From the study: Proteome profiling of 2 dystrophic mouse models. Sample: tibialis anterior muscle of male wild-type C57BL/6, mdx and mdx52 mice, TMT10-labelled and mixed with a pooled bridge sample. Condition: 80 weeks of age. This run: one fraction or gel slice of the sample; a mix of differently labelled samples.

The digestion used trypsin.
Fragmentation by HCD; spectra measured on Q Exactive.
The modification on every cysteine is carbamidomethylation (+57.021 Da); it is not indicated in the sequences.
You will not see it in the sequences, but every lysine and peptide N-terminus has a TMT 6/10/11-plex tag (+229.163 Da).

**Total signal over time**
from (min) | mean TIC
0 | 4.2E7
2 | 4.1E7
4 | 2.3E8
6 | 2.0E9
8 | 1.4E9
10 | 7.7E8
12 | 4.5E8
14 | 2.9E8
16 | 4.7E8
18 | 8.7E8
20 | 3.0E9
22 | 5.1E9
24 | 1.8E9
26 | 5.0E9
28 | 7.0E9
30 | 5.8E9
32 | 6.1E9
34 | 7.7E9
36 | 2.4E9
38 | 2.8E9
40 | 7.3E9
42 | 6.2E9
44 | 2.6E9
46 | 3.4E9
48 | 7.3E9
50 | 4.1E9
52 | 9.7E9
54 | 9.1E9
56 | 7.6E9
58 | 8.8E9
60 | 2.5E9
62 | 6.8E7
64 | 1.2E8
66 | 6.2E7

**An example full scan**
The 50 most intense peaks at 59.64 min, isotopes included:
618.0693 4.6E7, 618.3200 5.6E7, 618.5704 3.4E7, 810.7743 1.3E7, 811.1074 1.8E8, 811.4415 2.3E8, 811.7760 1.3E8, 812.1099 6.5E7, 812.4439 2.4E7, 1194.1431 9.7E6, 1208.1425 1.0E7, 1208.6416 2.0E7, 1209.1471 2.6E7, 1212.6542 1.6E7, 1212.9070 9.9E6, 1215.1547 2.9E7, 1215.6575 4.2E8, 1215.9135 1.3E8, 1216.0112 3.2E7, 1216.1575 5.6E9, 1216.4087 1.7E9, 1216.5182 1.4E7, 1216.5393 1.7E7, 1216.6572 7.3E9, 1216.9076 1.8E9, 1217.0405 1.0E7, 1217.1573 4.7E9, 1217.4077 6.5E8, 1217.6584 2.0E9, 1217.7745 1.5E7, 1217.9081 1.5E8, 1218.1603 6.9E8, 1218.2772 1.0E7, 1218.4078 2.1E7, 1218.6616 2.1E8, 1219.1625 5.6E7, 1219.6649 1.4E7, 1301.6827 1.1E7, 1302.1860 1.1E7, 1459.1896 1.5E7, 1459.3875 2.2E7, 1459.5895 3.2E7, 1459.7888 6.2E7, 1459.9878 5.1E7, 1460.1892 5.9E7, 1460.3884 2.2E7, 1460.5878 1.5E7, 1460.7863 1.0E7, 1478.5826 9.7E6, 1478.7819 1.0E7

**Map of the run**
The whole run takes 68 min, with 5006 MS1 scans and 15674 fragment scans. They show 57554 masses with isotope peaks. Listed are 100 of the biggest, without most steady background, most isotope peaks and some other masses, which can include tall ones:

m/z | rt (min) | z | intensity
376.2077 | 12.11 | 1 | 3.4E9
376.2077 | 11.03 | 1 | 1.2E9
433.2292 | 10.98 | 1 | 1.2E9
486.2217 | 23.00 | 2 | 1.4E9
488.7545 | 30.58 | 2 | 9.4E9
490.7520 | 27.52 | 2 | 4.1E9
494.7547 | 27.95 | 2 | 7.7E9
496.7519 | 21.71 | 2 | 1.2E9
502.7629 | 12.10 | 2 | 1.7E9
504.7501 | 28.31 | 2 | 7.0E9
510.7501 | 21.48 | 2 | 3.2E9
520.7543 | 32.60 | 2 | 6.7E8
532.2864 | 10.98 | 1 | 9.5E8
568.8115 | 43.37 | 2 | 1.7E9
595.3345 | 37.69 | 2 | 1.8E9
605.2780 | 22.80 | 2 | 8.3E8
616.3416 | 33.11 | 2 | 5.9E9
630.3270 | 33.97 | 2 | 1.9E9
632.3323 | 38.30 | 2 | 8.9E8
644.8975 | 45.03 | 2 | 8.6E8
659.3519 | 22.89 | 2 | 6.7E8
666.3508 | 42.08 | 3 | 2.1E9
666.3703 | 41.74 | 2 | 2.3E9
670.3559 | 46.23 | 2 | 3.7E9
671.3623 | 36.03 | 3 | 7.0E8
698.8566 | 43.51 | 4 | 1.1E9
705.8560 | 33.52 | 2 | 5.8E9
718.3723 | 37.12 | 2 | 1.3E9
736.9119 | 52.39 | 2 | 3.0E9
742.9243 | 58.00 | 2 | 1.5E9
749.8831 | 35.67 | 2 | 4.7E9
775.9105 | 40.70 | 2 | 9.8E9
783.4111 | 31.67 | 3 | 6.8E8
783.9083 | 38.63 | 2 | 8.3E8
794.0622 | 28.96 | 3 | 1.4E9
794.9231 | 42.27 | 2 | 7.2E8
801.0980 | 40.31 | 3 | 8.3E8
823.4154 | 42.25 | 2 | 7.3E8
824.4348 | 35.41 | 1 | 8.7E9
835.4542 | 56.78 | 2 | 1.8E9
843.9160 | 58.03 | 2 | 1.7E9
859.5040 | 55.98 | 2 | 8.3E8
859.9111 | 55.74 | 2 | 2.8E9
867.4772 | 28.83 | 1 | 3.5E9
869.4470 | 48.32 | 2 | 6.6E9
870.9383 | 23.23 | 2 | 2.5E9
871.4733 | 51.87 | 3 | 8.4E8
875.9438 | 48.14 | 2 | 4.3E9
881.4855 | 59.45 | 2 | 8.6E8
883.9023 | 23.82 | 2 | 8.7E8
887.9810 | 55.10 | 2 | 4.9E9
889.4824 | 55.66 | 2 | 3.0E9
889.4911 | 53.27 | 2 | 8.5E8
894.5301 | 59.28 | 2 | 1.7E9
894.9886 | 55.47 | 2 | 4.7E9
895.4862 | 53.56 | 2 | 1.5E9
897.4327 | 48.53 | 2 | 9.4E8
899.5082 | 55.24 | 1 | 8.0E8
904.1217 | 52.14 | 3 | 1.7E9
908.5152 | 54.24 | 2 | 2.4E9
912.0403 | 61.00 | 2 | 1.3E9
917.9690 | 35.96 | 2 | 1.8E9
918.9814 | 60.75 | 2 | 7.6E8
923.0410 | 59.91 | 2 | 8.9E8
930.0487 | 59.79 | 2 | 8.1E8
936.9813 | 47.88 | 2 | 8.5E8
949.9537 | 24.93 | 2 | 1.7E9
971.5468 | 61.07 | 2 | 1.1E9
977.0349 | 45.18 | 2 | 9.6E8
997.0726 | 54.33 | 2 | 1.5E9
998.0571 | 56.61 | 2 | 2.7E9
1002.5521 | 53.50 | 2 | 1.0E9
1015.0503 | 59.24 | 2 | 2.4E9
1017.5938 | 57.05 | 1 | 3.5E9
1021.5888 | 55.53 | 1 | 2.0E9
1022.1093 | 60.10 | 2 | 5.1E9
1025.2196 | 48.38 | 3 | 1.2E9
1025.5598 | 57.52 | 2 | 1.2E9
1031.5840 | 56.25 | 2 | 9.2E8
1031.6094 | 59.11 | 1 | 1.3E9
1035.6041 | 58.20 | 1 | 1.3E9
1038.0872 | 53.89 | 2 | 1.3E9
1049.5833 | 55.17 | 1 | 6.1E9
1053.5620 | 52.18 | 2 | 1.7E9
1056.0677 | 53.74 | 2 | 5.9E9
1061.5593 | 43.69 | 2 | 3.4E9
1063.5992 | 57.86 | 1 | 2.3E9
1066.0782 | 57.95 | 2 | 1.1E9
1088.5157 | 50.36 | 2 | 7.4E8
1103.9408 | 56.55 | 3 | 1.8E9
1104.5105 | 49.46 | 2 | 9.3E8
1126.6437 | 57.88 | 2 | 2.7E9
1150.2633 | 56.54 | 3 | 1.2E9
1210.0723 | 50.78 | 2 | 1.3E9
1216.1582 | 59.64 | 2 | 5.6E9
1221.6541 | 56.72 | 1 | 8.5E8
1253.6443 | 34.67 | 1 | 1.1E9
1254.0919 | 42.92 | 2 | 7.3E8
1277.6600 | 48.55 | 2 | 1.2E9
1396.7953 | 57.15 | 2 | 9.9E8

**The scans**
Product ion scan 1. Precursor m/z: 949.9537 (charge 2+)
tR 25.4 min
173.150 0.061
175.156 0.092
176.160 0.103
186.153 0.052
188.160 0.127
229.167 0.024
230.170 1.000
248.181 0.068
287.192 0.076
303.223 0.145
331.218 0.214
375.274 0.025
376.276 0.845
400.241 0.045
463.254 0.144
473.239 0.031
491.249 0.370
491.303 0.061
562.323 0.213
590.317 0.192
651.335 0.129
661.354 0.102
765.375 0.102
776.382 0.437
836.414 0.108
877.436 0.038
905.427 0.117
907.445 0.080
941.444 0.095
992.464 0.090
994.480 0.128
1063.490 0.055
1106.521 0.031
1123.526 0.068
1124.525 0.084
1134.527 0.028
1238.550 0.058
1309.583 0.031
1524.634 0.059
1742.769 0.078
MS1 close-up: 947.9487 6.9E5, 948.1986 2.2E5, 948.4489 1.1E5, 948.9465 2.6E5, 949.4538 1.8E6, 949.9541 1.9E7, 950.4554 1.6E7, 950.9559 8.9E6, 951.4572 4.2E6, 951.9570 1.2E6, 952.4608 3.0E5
Best candidate: TCVADESAANCDK - 0.99
Protein: Albumin (Alb, P07724)
Fragment annotation: 376.276 (y(1)), 491.303 (y(2)), 651.335 (y(3)), 765.375 (y(4)), 836.414 (y(5)), 907.445 (y(6)), 994.480 (y(7)), 1123.526 (y(8)), 1238.550 (y(9)), 1309.583 (y(10)), 331.218 (b(1)), 491.249 (b(2)), 590.317 (b(3)), 661.354 (b(4)), 776.382 (b(5)), 905.427 (b(6)), 992.464 (b(7)), 1063.490 (b(8)), 1134.527 (b(9)), 473.239 (b(2)-H2O), 303.223 (a(1)), 463.254 (a(2)), 562.323 (a(3)), 941.444 (precursor-NH3++), 230.170 (intact tag), 1124.525 (y(8) isotope)

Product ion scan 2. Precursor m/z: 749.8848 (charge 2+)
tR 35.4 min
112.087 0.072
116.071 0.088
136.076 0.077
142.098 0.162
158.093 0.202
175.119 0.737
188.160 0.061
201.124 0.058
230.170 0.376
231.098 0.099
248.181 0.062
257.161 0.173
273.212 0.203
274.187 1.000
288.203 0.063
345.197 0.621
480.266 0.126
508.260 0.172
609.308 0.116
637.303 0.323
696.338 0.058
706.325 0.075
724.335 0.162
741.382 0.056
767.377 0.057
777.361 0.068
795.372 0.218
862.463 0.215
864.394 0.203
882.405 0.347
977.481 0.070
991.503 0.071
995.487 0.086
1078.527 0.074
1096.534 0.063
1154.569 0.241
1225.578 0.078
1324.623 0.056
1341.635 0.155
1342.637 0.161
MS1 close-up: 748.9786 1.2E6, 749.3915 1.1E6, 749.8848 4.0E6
Best candidate: DYESASLTEVR - 0.99
Protein: Alpha-actinin-2 (Actn2, Q9JI91)
Fragment annotation: 175.119 (y(1)), 274.187 (y(2)), 862.463 (y(8)), 991.503 (y(9)), 1154.569 (y(10)), 345.197 (b(1)), 508.260 (b(2)), 637.303 (b(3)), 724.335 (b(4)), 795.372 (b(5)), 882.405 (b(6)), 995.487 (b(7)), 1096.534 (b(8)), 1225.578 (b(9)), 158.093 (y(1)-NH3), 257.161 (y(2)-NH3), 706.325 (b(4)-H2O), 777.361 (b(5)-H2O), 864.394 (b(6)-H2O), 977.481 (b(7)-H2O), 1078.527 (b(8)-H2O), 480.266 (a(2)), 609.308 (a(3)), 696.338 (a(4)), 767.377 (a(5)), 201.124 (internal SL), 231.098 (internal TE), 112.087 (immonium R-NH3), 136.076 (immonium Y), 230.170 (intact tag)

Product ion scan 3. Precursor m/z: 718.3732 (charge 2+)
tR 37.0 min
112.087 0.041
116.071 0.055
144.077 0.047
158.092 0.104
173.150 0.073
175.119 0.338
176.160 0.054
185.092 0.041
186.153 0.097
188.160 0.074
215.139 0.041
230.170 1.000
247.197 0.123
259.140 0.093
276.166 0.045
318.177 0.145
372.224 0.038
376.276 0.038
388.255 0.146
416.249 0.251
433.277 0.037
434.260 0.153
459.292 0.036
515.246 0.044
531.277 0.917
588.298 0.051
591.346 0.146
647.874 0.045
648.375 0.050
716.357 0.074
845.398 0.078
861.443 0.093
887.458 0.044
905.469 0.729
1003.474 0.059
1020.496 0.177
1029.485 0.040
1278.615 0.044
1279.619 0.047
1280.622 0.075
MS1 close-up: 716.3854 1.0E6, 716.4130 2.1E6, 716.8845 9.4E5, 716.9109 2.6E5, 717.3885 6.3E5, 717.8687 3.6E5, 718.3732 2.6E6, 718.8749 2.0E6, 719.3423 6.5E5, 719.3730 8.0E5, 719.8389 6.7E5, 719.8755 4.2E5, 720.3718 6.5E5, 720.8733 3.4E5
Best candidate: WN(+0.98)GQETTLTR - 0.99
Protein: Fatty acid-binding protein, heart (Fabp3, P11404)
Fragment annotation: 175.119 (y(1)), 276.166 (y(2)), 591.346 (y(5)), 905.469 (y(8)), 1020.496 (y(9)), 416.249 (b(1)), 531.277 (b(2)), 588.298 (b(3)), 716.357 (b(4)), 845.398 (b(5)), 158.092 (y(1)-NH3), 259.140 (y(2)-NH3), 372.224 (y(3)-NH3), 887.458 (y(8)-H2O), 1003.474 (y(9)-NH3), 1029.485 (b(7)-H2O), 388.255 (a(1)), 215.139 (internal TL), 112.087 (immonium R-NH3), 230.170 (intact tag)

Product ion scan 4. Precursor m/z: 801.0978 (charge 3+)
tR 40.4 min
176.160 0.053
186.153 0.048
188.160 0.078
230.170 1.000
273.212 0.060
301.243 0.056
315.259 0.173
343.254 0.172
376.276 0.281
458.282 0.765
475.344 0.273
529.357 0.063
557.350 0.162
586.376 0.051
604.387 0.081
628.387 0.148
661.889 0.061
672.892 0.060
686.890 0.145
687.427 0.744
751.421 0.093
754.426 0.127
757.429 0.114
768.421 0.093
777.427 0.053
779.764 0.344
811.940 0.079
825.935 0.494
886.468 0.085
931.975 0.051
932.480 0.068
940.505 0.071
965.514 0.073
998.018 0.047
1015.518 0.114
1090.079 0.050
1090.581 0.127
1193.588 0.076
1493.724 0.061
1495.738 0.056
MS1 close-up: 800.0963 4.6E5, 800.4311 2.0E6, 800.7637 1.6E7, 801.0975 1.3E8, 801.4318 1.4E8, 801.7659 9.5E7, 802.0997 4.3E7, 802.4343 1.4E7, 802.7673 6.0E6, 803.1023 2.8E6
Best candidate: IDVAEEEKYDM(+15.99)EVK - 0.99
Protein: Troponin I, fast skeletal muscle (Tnni2, P13412)
Fragment annotation: 376.276 (y(1)), 475.344 (y(2)), 604.387 (y(3)), 751.421 (y(4)), 343.254 (b(1)), 458.282 (b(2)), 557.350 (b(3)), 628.387 (b(4)), 757.429 (b(5)), 886.468 (b(6)), 1015.518 (b(7)), 686.890 (b(8)++), 768.421 (b(9)++), 825.935 (b(10)++), 586.376 (y(3)-H2O), 687.427 (y(4)-CH4SO), 965.514 (y(6)-CH4SO), 315.259 (a(1)), 529.357 (a(3)), 779.764 (precursor-CH4SO+++), 230.170 (intact tag)

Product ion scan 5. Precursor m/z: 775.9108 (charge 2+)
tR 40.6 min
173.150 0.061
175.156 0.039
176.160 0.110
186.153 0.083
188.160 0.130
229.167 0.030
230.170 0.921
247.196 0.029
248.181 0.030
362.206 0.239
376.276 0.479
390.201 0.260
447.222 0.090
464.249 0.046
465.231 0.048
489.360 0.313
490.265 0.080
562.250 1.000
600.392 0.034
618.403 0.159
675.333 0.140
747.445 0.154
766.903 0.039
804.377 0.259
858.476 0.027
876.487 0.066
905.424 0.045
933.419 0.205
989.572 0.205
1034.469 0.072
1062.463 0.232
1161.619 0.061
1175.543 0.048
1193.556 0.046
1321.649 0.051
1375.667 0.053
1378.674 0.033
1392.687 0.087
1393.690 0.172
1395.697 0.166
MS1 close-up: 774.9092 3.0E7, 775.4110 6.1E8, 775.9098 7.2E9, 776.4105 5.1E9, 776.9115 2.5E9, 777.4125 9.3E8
Best candidate: CGDLEEELK - 0.99
Protein: Tropomyosin beta chain (Tpm2, P58774) (or a close relative)
Fragment annotation: 376.276 (y(1)), 489.360 (y(2)), 618.403 (y(3)), 747.445 (y(4)), 876.487 (y(5)), 989.572 (y(6)), 1161.619 (y(8)), 390.201 (b(1)), 447.222 (b(2)), 562.250 (b(3)), 675.333 (b(4)), 804.377 (b(5)), 933.419 (b(6)), 1062.463 (b(7)), 1175.543 (b(8)), 600.392 (y(3)-H2O), 858.476 (y(5)-H2O), 362.206 (a(1)), 905.424 (a(6)), 1034.469 (a(7)), 766.903 (precursor-H2O++), 230.170 (intact tag)

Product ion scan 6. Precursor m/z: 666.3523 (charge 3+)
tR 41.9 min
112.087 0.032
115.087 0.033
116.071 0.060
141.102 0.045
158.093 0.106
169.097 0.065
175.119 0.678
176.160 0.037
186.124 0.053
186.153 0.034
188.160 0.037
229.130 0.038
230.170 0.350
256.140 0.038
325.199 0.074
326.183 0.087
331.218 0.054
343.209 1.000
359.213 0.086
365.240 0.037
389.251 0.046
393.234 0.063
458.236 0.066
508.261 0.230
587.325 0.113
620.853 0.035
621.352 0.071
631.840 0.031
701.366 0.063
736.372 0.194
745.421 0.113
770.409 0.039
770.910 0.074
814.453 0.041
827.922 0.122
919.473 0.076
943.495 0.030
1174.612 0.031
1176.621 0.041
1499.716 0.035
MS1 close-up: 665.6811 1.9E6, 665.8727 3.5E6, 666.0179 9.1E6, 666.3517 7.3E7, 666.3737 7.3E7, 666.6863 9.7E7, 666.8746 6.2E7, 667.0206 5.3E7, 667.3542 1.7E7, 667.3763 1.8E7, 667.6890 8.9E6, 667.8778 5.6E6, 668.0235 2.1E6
Best candidate: YDLDFKSPDDPAR - 0.99
Protein: Beta-enolase (Eno3, P21550)
Fragment annotation: 175.119 (y(1)), 343.209 (y(3)), 458.236 (y(4)), 393.234 (b(1)), 508.261 (b(2)), 736.372 (b(4)), 620.853 (b(6)++), 770.409 (b(9)++), 827.922 (b(10)++), 158.093 (y(1)-NH3), 229.130 (y(2)-NH3), 325.199 (y(3)-H2O), 326.183 (y(3)-NH3), 365.240 (a(1)), 141.102 (internal PA-CO), 169.097 (internal PA), 112.087 (immonium R-NH3), 230.170 (intact tag)
Probably mixed in: EIDGGLETLR/2 at m/z 666.37, with 389.251 (y(3)), 587.325 (b(3)), 701.366 (b(5)), 745.421 (y(7)), 814.453 (b(6)), 943.495 (b(7))

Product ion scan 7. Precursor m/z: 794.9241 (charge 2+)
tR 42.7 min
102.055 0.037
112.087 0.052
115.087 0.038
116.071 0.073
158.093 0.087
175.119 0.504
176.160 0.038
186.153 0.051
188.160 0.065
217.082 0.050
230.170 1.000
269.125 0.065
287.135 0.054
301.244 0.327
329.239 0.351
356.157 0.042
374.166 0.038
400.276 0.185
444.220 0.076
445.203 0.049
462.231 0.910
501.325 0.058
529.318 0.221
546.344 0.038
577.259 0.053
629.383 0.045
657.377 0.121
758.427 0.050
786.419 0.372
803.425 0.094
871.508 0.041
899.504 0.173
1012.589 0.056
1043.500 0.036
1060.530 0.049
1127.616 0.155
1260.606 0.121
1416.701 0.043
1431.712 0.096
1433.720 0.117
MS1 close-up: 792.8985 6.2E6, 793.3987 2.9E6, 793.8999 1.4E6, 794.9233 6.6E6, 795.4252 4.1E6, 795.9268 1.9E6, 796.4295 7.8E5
Best candidate: VAEQELLDASER - 0.99
Protein: Myosin-4 (Myh4, Q5SX39)
Fragment annotation: 175.119 (y(1)), 462.231 (y(4)), 577.259 (y(5)), 803.425 (y(7)), 1060.530 (y(9)), 1260.606 (y(11)), 329.239 (b(1)), 400.276 (b(2)), 529.318 (b(3)), 657.377 (b(4)), 786.419 (b(5)), 899.504 (b(6)), 1012.589 (b(7)), 1127.616 (b(8)), 158.093 (y(1)-NH3), 287.135 (y(2)-NH3), 374.166 (y(3)-NH3), 444.220 (y(4)-H2O), 445.203 (y(4)-NH3), 1043.500 (y(9)-NH3), 301.244 (a(1)), 501.325 (a(3)), 629.383 (a(4)), 758.427 (a(5)), 871.508 (a(6)), 217.082 (internal SE), 102.055 (immonium E), 112.087 (immonium R-NH3), 230.170 (intact tag)

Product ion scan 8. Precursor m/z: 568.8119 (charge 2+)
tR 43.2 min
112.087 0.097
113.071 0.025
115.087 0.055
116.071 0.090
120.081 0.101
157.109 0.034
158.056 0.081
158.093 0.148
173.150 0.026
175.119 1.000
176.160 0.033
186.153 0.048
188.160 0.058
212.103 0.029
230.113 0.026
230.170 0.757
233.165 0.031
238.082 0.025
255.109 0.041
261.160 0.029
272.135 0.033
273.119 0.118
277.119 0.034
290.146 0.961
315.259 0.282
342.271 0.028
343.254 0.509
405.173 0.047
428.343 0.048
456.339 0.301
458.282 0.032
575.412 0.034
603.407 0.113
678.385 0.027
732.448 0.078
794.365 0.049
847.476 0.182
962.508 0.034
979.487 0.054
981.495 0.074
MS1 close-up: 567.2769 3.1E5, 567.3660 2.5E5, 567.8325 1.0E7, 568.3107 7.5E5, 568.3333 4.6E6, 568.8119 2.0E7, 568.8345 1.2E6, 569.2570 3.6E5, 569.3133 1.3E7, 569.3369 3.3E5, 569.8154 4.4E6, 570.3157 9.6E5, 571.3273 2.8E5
Best candidate: IIFEDDR - 0.99
Protein: Adenosine 5'-monophosphoramidase HINT1 (Hint1, P70349)
Fragment annotation: 175.119 (y(1)), 290.146 (y(2)), 405.173 (y(3)), 794.365 (y(6)), 343.254 (b(1)), 456.339 (b(2)), 603.407 (b(3)), 732.448 (b(4)), 847.476 (b(5)), 962.508 (b(6)), 157.109 (y(1)-H2O), 158.093 (y(1)-NH3), 272.135 (y(2)-H2O), 273.119 (y(2)-NH3), 315.259 (a(1)), 428.343 (a(2)), 575.412 (a(3)), 233.165 (internal IF-CO), 261.160 (internal IF), 277.119 (internal FE), 112.087 (immonium R-NH3), 120.081 (immonium F), 230.170 (intact tag)

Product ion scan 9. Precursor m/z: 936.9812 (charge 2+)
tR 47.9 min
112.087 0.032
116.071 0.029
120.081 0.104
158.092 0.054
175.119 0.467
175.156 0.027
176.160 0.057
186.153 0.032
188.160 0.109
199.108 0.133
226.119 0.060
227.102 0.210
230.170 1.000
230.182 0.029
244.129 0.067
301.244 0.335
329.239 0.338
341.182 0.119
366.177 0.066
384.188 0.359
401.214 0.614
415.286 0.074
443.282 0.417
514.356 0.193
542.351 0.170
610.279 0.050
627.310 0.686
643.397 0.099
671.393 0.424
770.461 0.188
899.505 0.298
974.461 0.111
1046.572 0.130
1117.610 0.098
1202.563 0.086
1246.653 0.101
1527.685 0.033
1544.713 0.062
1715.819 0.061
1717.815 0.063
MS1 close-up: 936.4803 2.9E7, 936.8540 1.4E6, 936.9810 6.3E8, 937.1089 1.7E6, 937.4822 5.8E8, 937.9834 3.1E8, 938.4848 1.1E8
Best candidate: VNVEVEFAEPEPER - 0.99
Protein: Titin (Ttn, A2ASS6)
Fragment annotation: 175.119 (y(1)), 401.214 (y(3)), 627.310 (y(5)), 974.461 (y(8)), 1202.563 (y(10)), 1544.713 (y(13)), 329.239 (b(1)), 443.282 (b(2)), 542.351 (b(3)), 671.393 (b(4)), 770.461 (b(5)), 899.505 (b(6)), 1046.572 (b(7)), 1117.610 (b(8)), 1246.653 (b(9)), 158.092 (y(1)-NH3), 384.188 (y(3)-NH3), 610.279 (y(5)-NH3), 1527.685 (y(13)-NH3), 301.244 (a(1)), 415.286 (a(2)), 514.356 (a(3)), 643.397 (a(4)), 199.108 (internal EP-CO), 227.102 (internal EP), 112.087 (immonium R-NH3), 120.081 (immonium F), 230.170 (intact tag)

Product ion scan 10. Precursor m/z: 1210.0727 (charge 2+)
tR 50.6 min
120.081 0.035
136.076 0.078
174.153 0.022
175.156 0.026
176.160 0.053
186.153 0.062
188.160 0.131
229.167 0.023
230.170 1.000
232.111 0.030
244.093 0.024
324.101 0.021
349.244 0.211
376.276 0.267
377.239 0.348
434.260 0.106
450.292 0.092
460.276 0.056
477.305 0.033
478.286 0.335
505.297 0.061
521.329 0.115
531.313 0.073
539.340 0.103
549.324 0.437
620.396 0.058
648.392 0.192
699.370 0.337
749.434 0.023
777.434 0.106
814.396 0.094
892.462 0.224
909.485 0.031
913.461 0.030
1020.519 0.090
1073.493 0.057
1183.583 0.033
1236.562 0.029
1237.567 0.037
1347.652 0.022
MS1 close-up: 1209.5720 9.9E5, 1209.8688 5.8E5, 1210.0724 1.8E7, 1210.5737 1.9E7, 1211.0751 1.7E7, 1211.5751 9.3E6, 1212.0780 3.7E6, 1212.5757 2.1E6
Best candidate: FTAVEDQYYCVDCYK - 0.99
Protein: Four and a half LIM domains protein 1 (Fhl1, P97447)
Fragment annotation: 376.276 (y(1)), 539.340 (y(2)), 699.370 (y(3)), 814.396 (y(4)), 913.461 (y(5)), 1073.493 (y(6)), 1236.562 (y(7)), 377.239 (b(1)), 478.286 (b(2)), 549.324 (b(3)), 648.392 (b(4)), 777.434 (b(5)), 892.462 (b(6)), 1020.519 (b(7)), 1183.583 (b(8)), 460.276 (b(2)-H2O), 531.313 (b(3)-H2O), 349.244 (a(1)), 450.292 (a(2)), 521.329 (a(3)), 620.396 (a(4)), 749.434 (a(5)), 244.093 (internal DQ), 324.101 (internal YC), 120.081 (immonium F), 136.076 (immonium Y), 230.170 (intact tag), 1237.567 (y(7) isotope)

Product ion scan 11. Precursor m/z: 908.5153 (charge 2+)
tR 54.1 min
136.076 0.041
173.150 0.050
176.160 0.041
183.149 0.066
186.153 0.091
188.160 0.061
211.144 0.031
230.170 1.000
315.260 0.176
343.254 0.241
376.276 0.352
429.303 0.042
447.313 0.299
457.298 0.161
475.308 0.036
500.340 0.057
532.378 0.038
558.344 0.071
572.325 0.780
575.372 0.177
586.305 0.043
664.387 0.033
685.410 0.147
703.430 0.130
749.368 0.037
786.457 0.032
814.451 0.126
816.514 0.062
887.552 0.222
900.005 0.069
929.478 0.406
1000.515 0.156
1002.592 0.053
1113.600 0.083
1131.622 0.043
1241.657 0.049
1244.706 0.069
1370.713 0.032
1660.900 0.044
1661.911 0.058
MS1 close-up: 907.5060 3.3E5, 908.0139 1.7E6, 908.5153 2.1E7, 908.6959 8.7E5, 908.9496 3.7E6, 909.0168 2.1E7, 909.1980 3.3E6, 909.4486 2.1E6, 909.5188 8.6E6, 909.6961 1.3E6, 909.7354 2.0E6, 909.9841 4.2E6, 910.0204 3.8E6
Best candidate: LNDLEDALQQAK - 0.99
Protein: Keratin, type II cytoskeletal 1 (KRT1, P04264, Homo sapiens) (or a close relative), a common contaminant
Fragment annotation: 376.276 (y(1)), 447.313 (y(2)), 575.372 (y(3)), 703.430 (y(4)), 816.514 (y(5)), 887.552 (y(6)), 1131.622 (y(8)), 1244.706 (y(9)), 343.254 (b(1)), 457.298 (b(2)), 572.325 (b(3)), 685.410 (b(4)), 814.451 (b(5)), 929.478 (b(6)), 1000.515 (b(7)), 1113.600 (b(8)), 1241.657 (b(9)), 558.344 (y(3)-NH3), 315.260 (a(1)), 429.303 (a(2)), 786.457 (a(5)), 900.005 (precursor-NH3++), 230.170 (intact tag)

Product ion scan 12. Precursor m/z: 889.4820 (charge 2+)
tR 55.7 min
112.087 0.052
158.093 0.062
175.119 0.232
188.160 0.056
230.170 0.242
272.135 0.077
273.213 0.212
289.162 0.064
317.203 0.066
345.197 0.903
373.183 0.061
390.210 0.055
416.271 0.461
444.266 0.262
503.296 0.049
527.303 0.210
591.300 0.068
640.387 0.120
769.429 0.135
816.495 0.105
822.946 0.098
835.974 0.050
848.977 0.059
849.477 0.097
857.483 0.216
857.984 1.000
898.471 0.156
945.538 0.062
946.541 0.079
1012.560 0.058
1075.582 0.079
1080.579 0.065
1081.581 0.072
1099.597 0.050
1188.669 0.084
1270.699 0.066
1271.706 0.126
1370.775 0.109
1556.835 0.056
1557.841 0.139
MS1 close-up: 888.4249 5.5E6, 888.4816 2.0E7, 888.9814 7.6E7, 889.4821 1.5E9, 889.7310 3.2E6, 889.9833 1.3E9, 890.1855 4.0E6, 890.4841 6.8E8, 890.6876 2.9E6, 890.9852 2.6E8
Best candidate: DVM(+15.99)LEELSLLTNR - 0.99
Protein: Myozenin-1 (Myoz1, Q9JK37)
Fragment annotation: 175.119 (y(1)), 289.162 (y(2)), 390.210 (y(3)), 503.296 (y(4)), 816.495 (y(7)), 945.538 (y(8)), 345.197 (b(1)), 444.266 (b(2)), 591.300 (b(3)), 158.093 (y(1)-NH3), 272.135 (y(2)-NH3), 373.183 (y(3)-NH3), 1270.699 (y(11)-CH4SO), 527.303 (b(3)-CH4SO), 640.387 (b(4)-CH4SO), 769.429 (b(5)-CH4SO), 898.471 (b(6)-CH4SO), 317.203 (a(1)), 416.271 (a(2)), 857.483 (precursor-CH4SO++), 112.087 (immonium R-NH3), 230.170 (intact tag)

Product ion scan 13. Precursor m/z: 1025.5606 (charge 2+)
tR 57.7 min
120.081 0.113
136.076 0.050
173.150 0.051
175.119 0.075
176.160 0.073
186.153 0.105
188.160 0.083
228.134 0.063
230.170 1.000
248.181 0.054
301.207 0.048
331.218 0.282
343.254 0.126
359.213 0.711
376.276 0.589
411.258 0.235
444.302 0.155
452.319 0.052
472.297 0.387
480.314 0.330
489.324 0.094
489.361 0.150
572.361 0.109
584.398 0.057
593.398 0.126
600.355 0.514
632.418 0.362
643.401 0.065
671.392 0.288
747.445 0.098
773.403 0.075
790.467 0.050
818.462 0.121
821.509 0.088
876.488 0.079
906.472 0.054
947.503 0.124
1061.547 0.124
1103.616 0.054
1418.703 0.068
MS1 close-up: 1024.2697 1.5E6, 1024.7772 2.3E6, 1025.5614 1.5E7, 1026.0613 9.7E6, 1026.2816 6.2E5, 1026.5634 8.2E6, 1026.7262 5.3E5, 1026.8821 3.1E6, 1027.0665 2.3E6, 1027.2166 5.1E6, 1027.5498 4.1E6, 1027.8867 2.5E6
Best candidate: ELQAFENIEDE(+14.02)IK - 0.90
Protein: Calsequestrin-1 (Casq1, O09165)
Fragment annotation: 376.276 (y(1)), 489.361 (y(2)), 632.418 (y(3)), 747.445 (y(4)), 876.488 (y(5)), 1103.616 (y(7)), 359.213 (b(1)), 472.297 (b(2)), 600.355 (b(3)), 671.392 (b(4)), 818.462 (b(5)), 947.503 (b(6)), 1061.547 (b(7)), 1418.703 (b(10)), 331.218 (a(1)), 444.302 (a(2)), 572.361 (a(3)), 643.401 (a(4)), 790.467 (a(5)), 228.134 (internal NI), 120.081 (immonium F), 230.170 (intact tag)

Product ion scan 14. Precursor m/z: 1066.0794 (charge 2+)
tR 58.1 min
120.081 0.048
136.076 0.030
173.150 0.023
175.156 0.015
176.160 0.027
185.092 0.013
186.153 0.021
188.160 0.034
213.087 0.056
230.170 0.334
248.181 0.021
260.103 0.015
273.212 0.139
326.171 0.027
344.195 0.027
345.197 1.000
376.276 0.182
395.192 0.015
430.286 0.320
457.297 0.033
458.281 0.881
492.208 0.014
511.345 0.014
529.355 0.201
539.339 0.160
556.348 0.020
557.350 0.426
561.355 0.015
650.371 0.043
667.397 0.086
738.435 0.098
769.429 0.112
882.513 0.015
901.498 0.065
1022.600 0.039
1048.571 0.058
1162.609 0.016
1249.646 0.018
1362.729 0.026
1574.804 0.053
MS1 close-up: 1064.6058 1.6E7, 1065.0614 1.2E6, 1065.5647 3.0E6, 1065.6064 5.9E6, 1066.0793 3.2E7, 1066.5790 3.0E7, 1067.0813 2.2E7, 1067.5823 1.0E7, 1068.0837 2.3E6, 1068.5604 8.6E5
Best candidate: DLVPDLSNFYAQYK - 0.99
Protein: Succinate dehydrogenase [ubiquinone] iron-sulfur subunit, mitochondrial (Sdhb, Q9CQA3)
Fragment annotation: 376.276 (y(1)), 539.339 (y(2)), 667.397 (y(3)), 738.435 (y(4)), 901.498 (y(5)), 1048.571 (y(6)), 1162.609 (y(7)), 1249.646 (y(8)), 1362.729 (y(9)), 1574.804 (y(11)), 345.197 (b(1)), 458.281 (b(2)), 557.350 (b(3)), 769.429 (b(5)), 882.513 (b(6)), 650.371 (y(3)-NH3), 430.286 (a(2)), 529.355 (a(3)), 185.092 (internal PD-CO), 213.087 (internal PD), 326.171 (internal PDL), 120.081 (immonium F), 136.076 (immonium Y), 230.170 (intact tag)

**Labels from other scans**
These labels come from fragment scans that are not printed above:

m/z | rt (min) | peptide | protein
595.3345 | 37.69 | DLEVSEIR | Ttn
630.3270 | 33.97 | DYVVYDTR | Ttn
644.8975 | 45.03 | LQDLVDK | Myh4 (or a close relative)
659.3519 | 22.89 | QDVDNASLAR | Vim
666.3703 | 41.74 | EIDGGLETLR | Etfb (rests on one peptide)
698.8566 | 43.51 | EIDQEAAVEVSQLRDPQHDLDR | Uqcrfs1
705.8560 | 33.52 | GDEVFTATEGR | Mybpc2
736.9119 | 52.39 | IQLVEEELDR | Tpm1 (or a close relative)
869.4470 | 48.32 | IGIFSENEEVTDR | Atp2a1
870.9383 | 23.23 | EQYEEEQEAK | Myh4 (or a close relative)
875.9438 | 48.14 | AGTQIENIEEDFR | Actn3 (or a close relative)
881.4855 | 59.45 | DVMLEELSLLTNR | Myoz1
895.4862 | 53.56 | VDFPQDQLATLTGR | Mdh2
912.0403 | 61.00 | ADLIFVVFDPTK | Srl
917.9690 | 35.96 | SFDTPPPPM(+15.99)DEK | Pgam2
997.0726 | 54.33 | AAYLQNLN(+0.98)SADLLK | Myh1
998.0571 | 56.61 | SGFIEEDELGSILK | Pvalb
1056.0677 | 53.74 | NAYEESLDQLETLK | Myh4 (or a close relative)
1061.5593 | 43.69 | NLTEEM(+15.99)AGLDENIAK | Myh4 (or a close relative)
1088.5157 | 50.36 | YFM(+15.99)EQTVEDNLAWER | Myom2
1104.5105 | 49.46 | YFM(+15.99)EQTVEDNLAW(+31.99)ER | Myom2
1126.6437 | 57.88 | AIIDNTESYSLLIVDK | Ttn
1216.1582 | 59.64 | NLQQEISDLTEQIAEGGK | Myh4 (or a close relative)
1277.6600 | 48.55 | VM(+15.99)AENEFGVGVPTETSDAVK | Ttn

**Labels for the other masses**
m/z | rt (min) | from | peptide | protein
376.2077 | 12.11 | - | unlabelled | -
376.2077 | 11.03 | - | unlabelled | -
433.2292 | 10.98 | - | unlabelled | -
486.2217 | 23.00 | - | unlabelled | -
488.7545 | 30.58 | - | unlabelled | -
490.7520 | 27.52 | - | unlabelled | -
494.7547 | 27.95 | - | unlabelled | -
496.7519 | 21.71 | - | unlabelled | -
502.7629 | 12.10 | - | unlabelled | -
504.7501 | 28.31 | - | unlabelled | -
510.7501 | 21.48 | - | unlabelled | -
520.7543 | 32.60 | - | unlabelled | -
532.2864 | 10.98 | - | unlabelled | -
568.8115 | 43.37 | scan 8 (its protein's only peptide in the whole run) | IIFEDDR | Hint1 (rests on one peptide)
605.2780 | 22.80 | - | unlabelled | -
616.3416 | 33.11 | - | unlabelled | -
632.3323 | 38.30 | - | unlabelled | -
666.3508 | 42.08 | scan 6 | YDLDFKSPDDPAR | Eno3
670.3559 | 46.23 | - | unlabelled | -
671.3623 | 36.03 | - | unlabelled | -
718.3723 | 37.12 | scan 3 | WN(+0.98)GQETTLTR | Fabp3
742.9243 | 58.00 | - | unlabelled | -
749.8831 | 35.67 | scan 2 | DYESASLTEVR | Actn2
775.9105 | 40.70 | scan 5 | CGDLEEELK | Tpm2 (or a close relative)
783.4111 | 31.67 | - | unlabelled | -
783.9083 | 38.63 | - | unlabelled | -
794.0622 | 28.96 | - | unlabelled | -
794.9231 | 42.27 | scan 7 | VAEQELLDASER | Myh4
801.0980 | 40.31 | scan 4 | IDVAEEEKYDM(+15.99)EVK | Tnni2
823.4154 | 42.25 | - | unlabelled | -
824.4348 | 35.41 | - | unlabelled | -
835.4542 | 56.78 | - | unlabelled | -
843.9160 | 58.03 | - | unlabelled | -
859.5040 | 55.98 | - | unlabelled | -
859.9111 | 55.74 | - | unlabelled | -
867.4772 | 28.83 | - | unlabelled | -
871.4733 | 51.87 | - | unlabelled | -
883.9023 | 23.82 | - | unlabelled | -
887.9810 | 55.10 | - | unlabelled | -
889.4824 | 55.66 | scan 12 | DVM(+15.99)LEELSLLTNR | Myoz1
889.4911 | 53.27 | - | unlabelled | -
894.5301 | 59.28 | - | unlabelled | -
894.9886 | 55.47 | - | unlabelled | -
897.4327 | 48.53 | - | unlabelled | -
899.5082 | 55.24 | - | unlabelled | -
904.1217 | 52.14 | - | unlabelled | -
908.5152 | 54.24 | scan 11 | LNDLEDALQQAK | KRT1 of Homo sapiens (or a close relative), a contaminant
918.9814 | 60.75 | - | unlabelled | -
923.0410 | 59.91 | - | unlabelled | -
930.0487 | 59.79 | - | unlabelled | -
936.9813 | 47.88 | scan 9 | VNVEVEFAEPEPER | Ttn
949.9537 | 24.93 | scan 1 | TCVADESAANCDK | Alb
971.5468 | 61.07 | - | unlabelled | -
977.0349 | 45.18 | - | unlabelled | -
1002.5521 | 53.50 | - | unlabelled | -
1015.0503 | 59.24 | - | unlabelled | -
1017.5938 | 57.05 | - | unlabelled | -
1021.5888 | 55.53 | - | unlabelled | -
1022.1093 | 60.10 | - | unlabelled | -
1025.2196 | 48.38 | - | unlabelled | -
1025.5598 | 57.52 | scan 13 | ELQAFENIEDE(+14.02)IK | Casq1
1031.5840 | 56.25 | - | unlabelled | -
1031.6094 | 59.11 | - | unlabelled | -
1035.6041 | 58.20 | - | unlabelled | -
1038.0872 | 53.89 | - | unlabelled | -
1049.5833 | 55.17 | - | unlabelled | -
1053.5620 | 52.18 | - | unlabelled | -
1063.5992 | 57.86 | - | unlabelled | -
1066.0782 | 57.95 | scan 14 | DLVPDLSNFYAQYK | Sdhb
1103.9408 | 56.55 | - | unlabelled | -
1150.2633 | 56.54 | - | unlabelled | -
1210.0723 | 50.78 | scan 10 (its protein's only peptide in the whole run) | FTAVEDQYYCVDCYK | Fhl1 (rests on one peptide)
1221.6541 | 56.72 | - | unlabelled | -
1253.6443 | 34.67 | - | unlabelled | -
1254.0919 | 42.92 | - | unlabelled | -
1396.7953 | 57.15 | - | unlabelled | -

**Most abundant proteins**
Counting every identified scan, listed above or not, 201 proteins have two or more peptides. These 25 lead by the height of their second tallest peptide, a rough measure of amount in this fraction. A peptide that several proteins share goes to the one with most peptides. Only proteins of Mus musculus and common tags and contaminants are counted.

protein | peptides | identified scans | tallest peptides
Tropomyosin beta chain (Tpm2, P58774) | 6 | 20 | 9.8E9 6.0E9 2.6E7
Myosin-4 (Myh4, Q5SX39) | 87 | 172 | 5.9E9 5.6E9 3.4E9
Titin (Ttn, A2ASS6) | 143 | 196 | 2.7E9 1.9E9 1.8E9
Pyruvate kinase PKM (Pkm, P52480) | 9 | 11 | 6.7E8 6.6E8 1.2E8
Actin, alpha skeletal muscle (Acta1, P68134) | 15 | 38 | 8.8E8 6.4E8 3.4E8
Sarcoplasmic/endoplasmic reticulum calcium ATPase 1 (Atp2a1, Q8R429) | 19 | 31 | 6.6E9 5.6E8 1.5E8
Sarcalumenin (Srl, Q7TQ48) | 7 | 10 | 1.3E9 5.3E8 1.7E8
Myosin-binding protein C, fast-type (Mybpc2, Q5XKE0) | 14 | 26 | 5.8E9 4.6E8 6.0E7
Alpha-actinin-3 (Actn3, O88990) | 18 | 30 | 4.3E9 4.5E8 3.8E8
Parvalbumin alpha (Pvalb, P32848) | 5 | 11 | 2.7E9 3.9E8 1.6E7
Keratin, type II cytoskeletal 1 (KRT1, P04264, Homo sapiens), a common contaminant | 7 | 8 | 2.4E9 3.8E8 1.0E7
Ryanodine receptor 1 (Ryr1, E9PZQ0) | 5 | 8 | 4.4E8 3.3E8 5.3E6
Hexokinase-2 (Hk2, O08528) | 3 | 3 | 5.7E8 3.1E8 8.0E7
Creatine kinase M-type (Ckm, P07310) | 10 | 16 | 3.2E8 2.8E8 1.3E8
Troponin C, skeletal muscle (Tnnc2, P20801) | 10 | 14 | 5.4E8 2.5E8 8.9E6
Carbonic anhydrase 3 (Ca3, P16015) | 3 | 3 | 2.6E8 2.3E8 1.3E8
Myosin-1 (Myh1, Q5SX40) | 19 | 26 | 1.5E9 1.9E8 1.4E8
Alpha-actinin-2 (Actn2, Q9JI91) | 12 | 20 | 4.7E9 1.7E8 5.3E7
Calsequestrin-1 (Casq1, O09165) | 4 | 6 | 1.2E9 1.3E8 1.0E7
F-actin-capping protein subunit beta (Capzb, P47757) | 3 | 5 | 2.5E8 1.3E8 2.1E6
Myosin light chain 1/3, skeletal muscle isoform (Myl1, P05977) | 9 | 17 | 1.8E8 1.1E8 7.5E7
Filamin-C (Flnc, Q8VHX6) | 7 | 12 | 2.5E8 1.0E8 6.5E7
3-hydroxyisobutyrate dehydrogenase, mitochondrial (Hibadh, Q99L13) | 2 | 2 | 1.2E8 9.8E7
Adenylate kinase isoenzyme 1 (Ak1, Q9R0Y5) | 4 | 6 | 1.9E9 9.7E7 1.7E7
Tropomyosin alpha-1 chain (Tpm1, P58771) | 18 | 24 | 3.0E9 9.6E7 9.5E7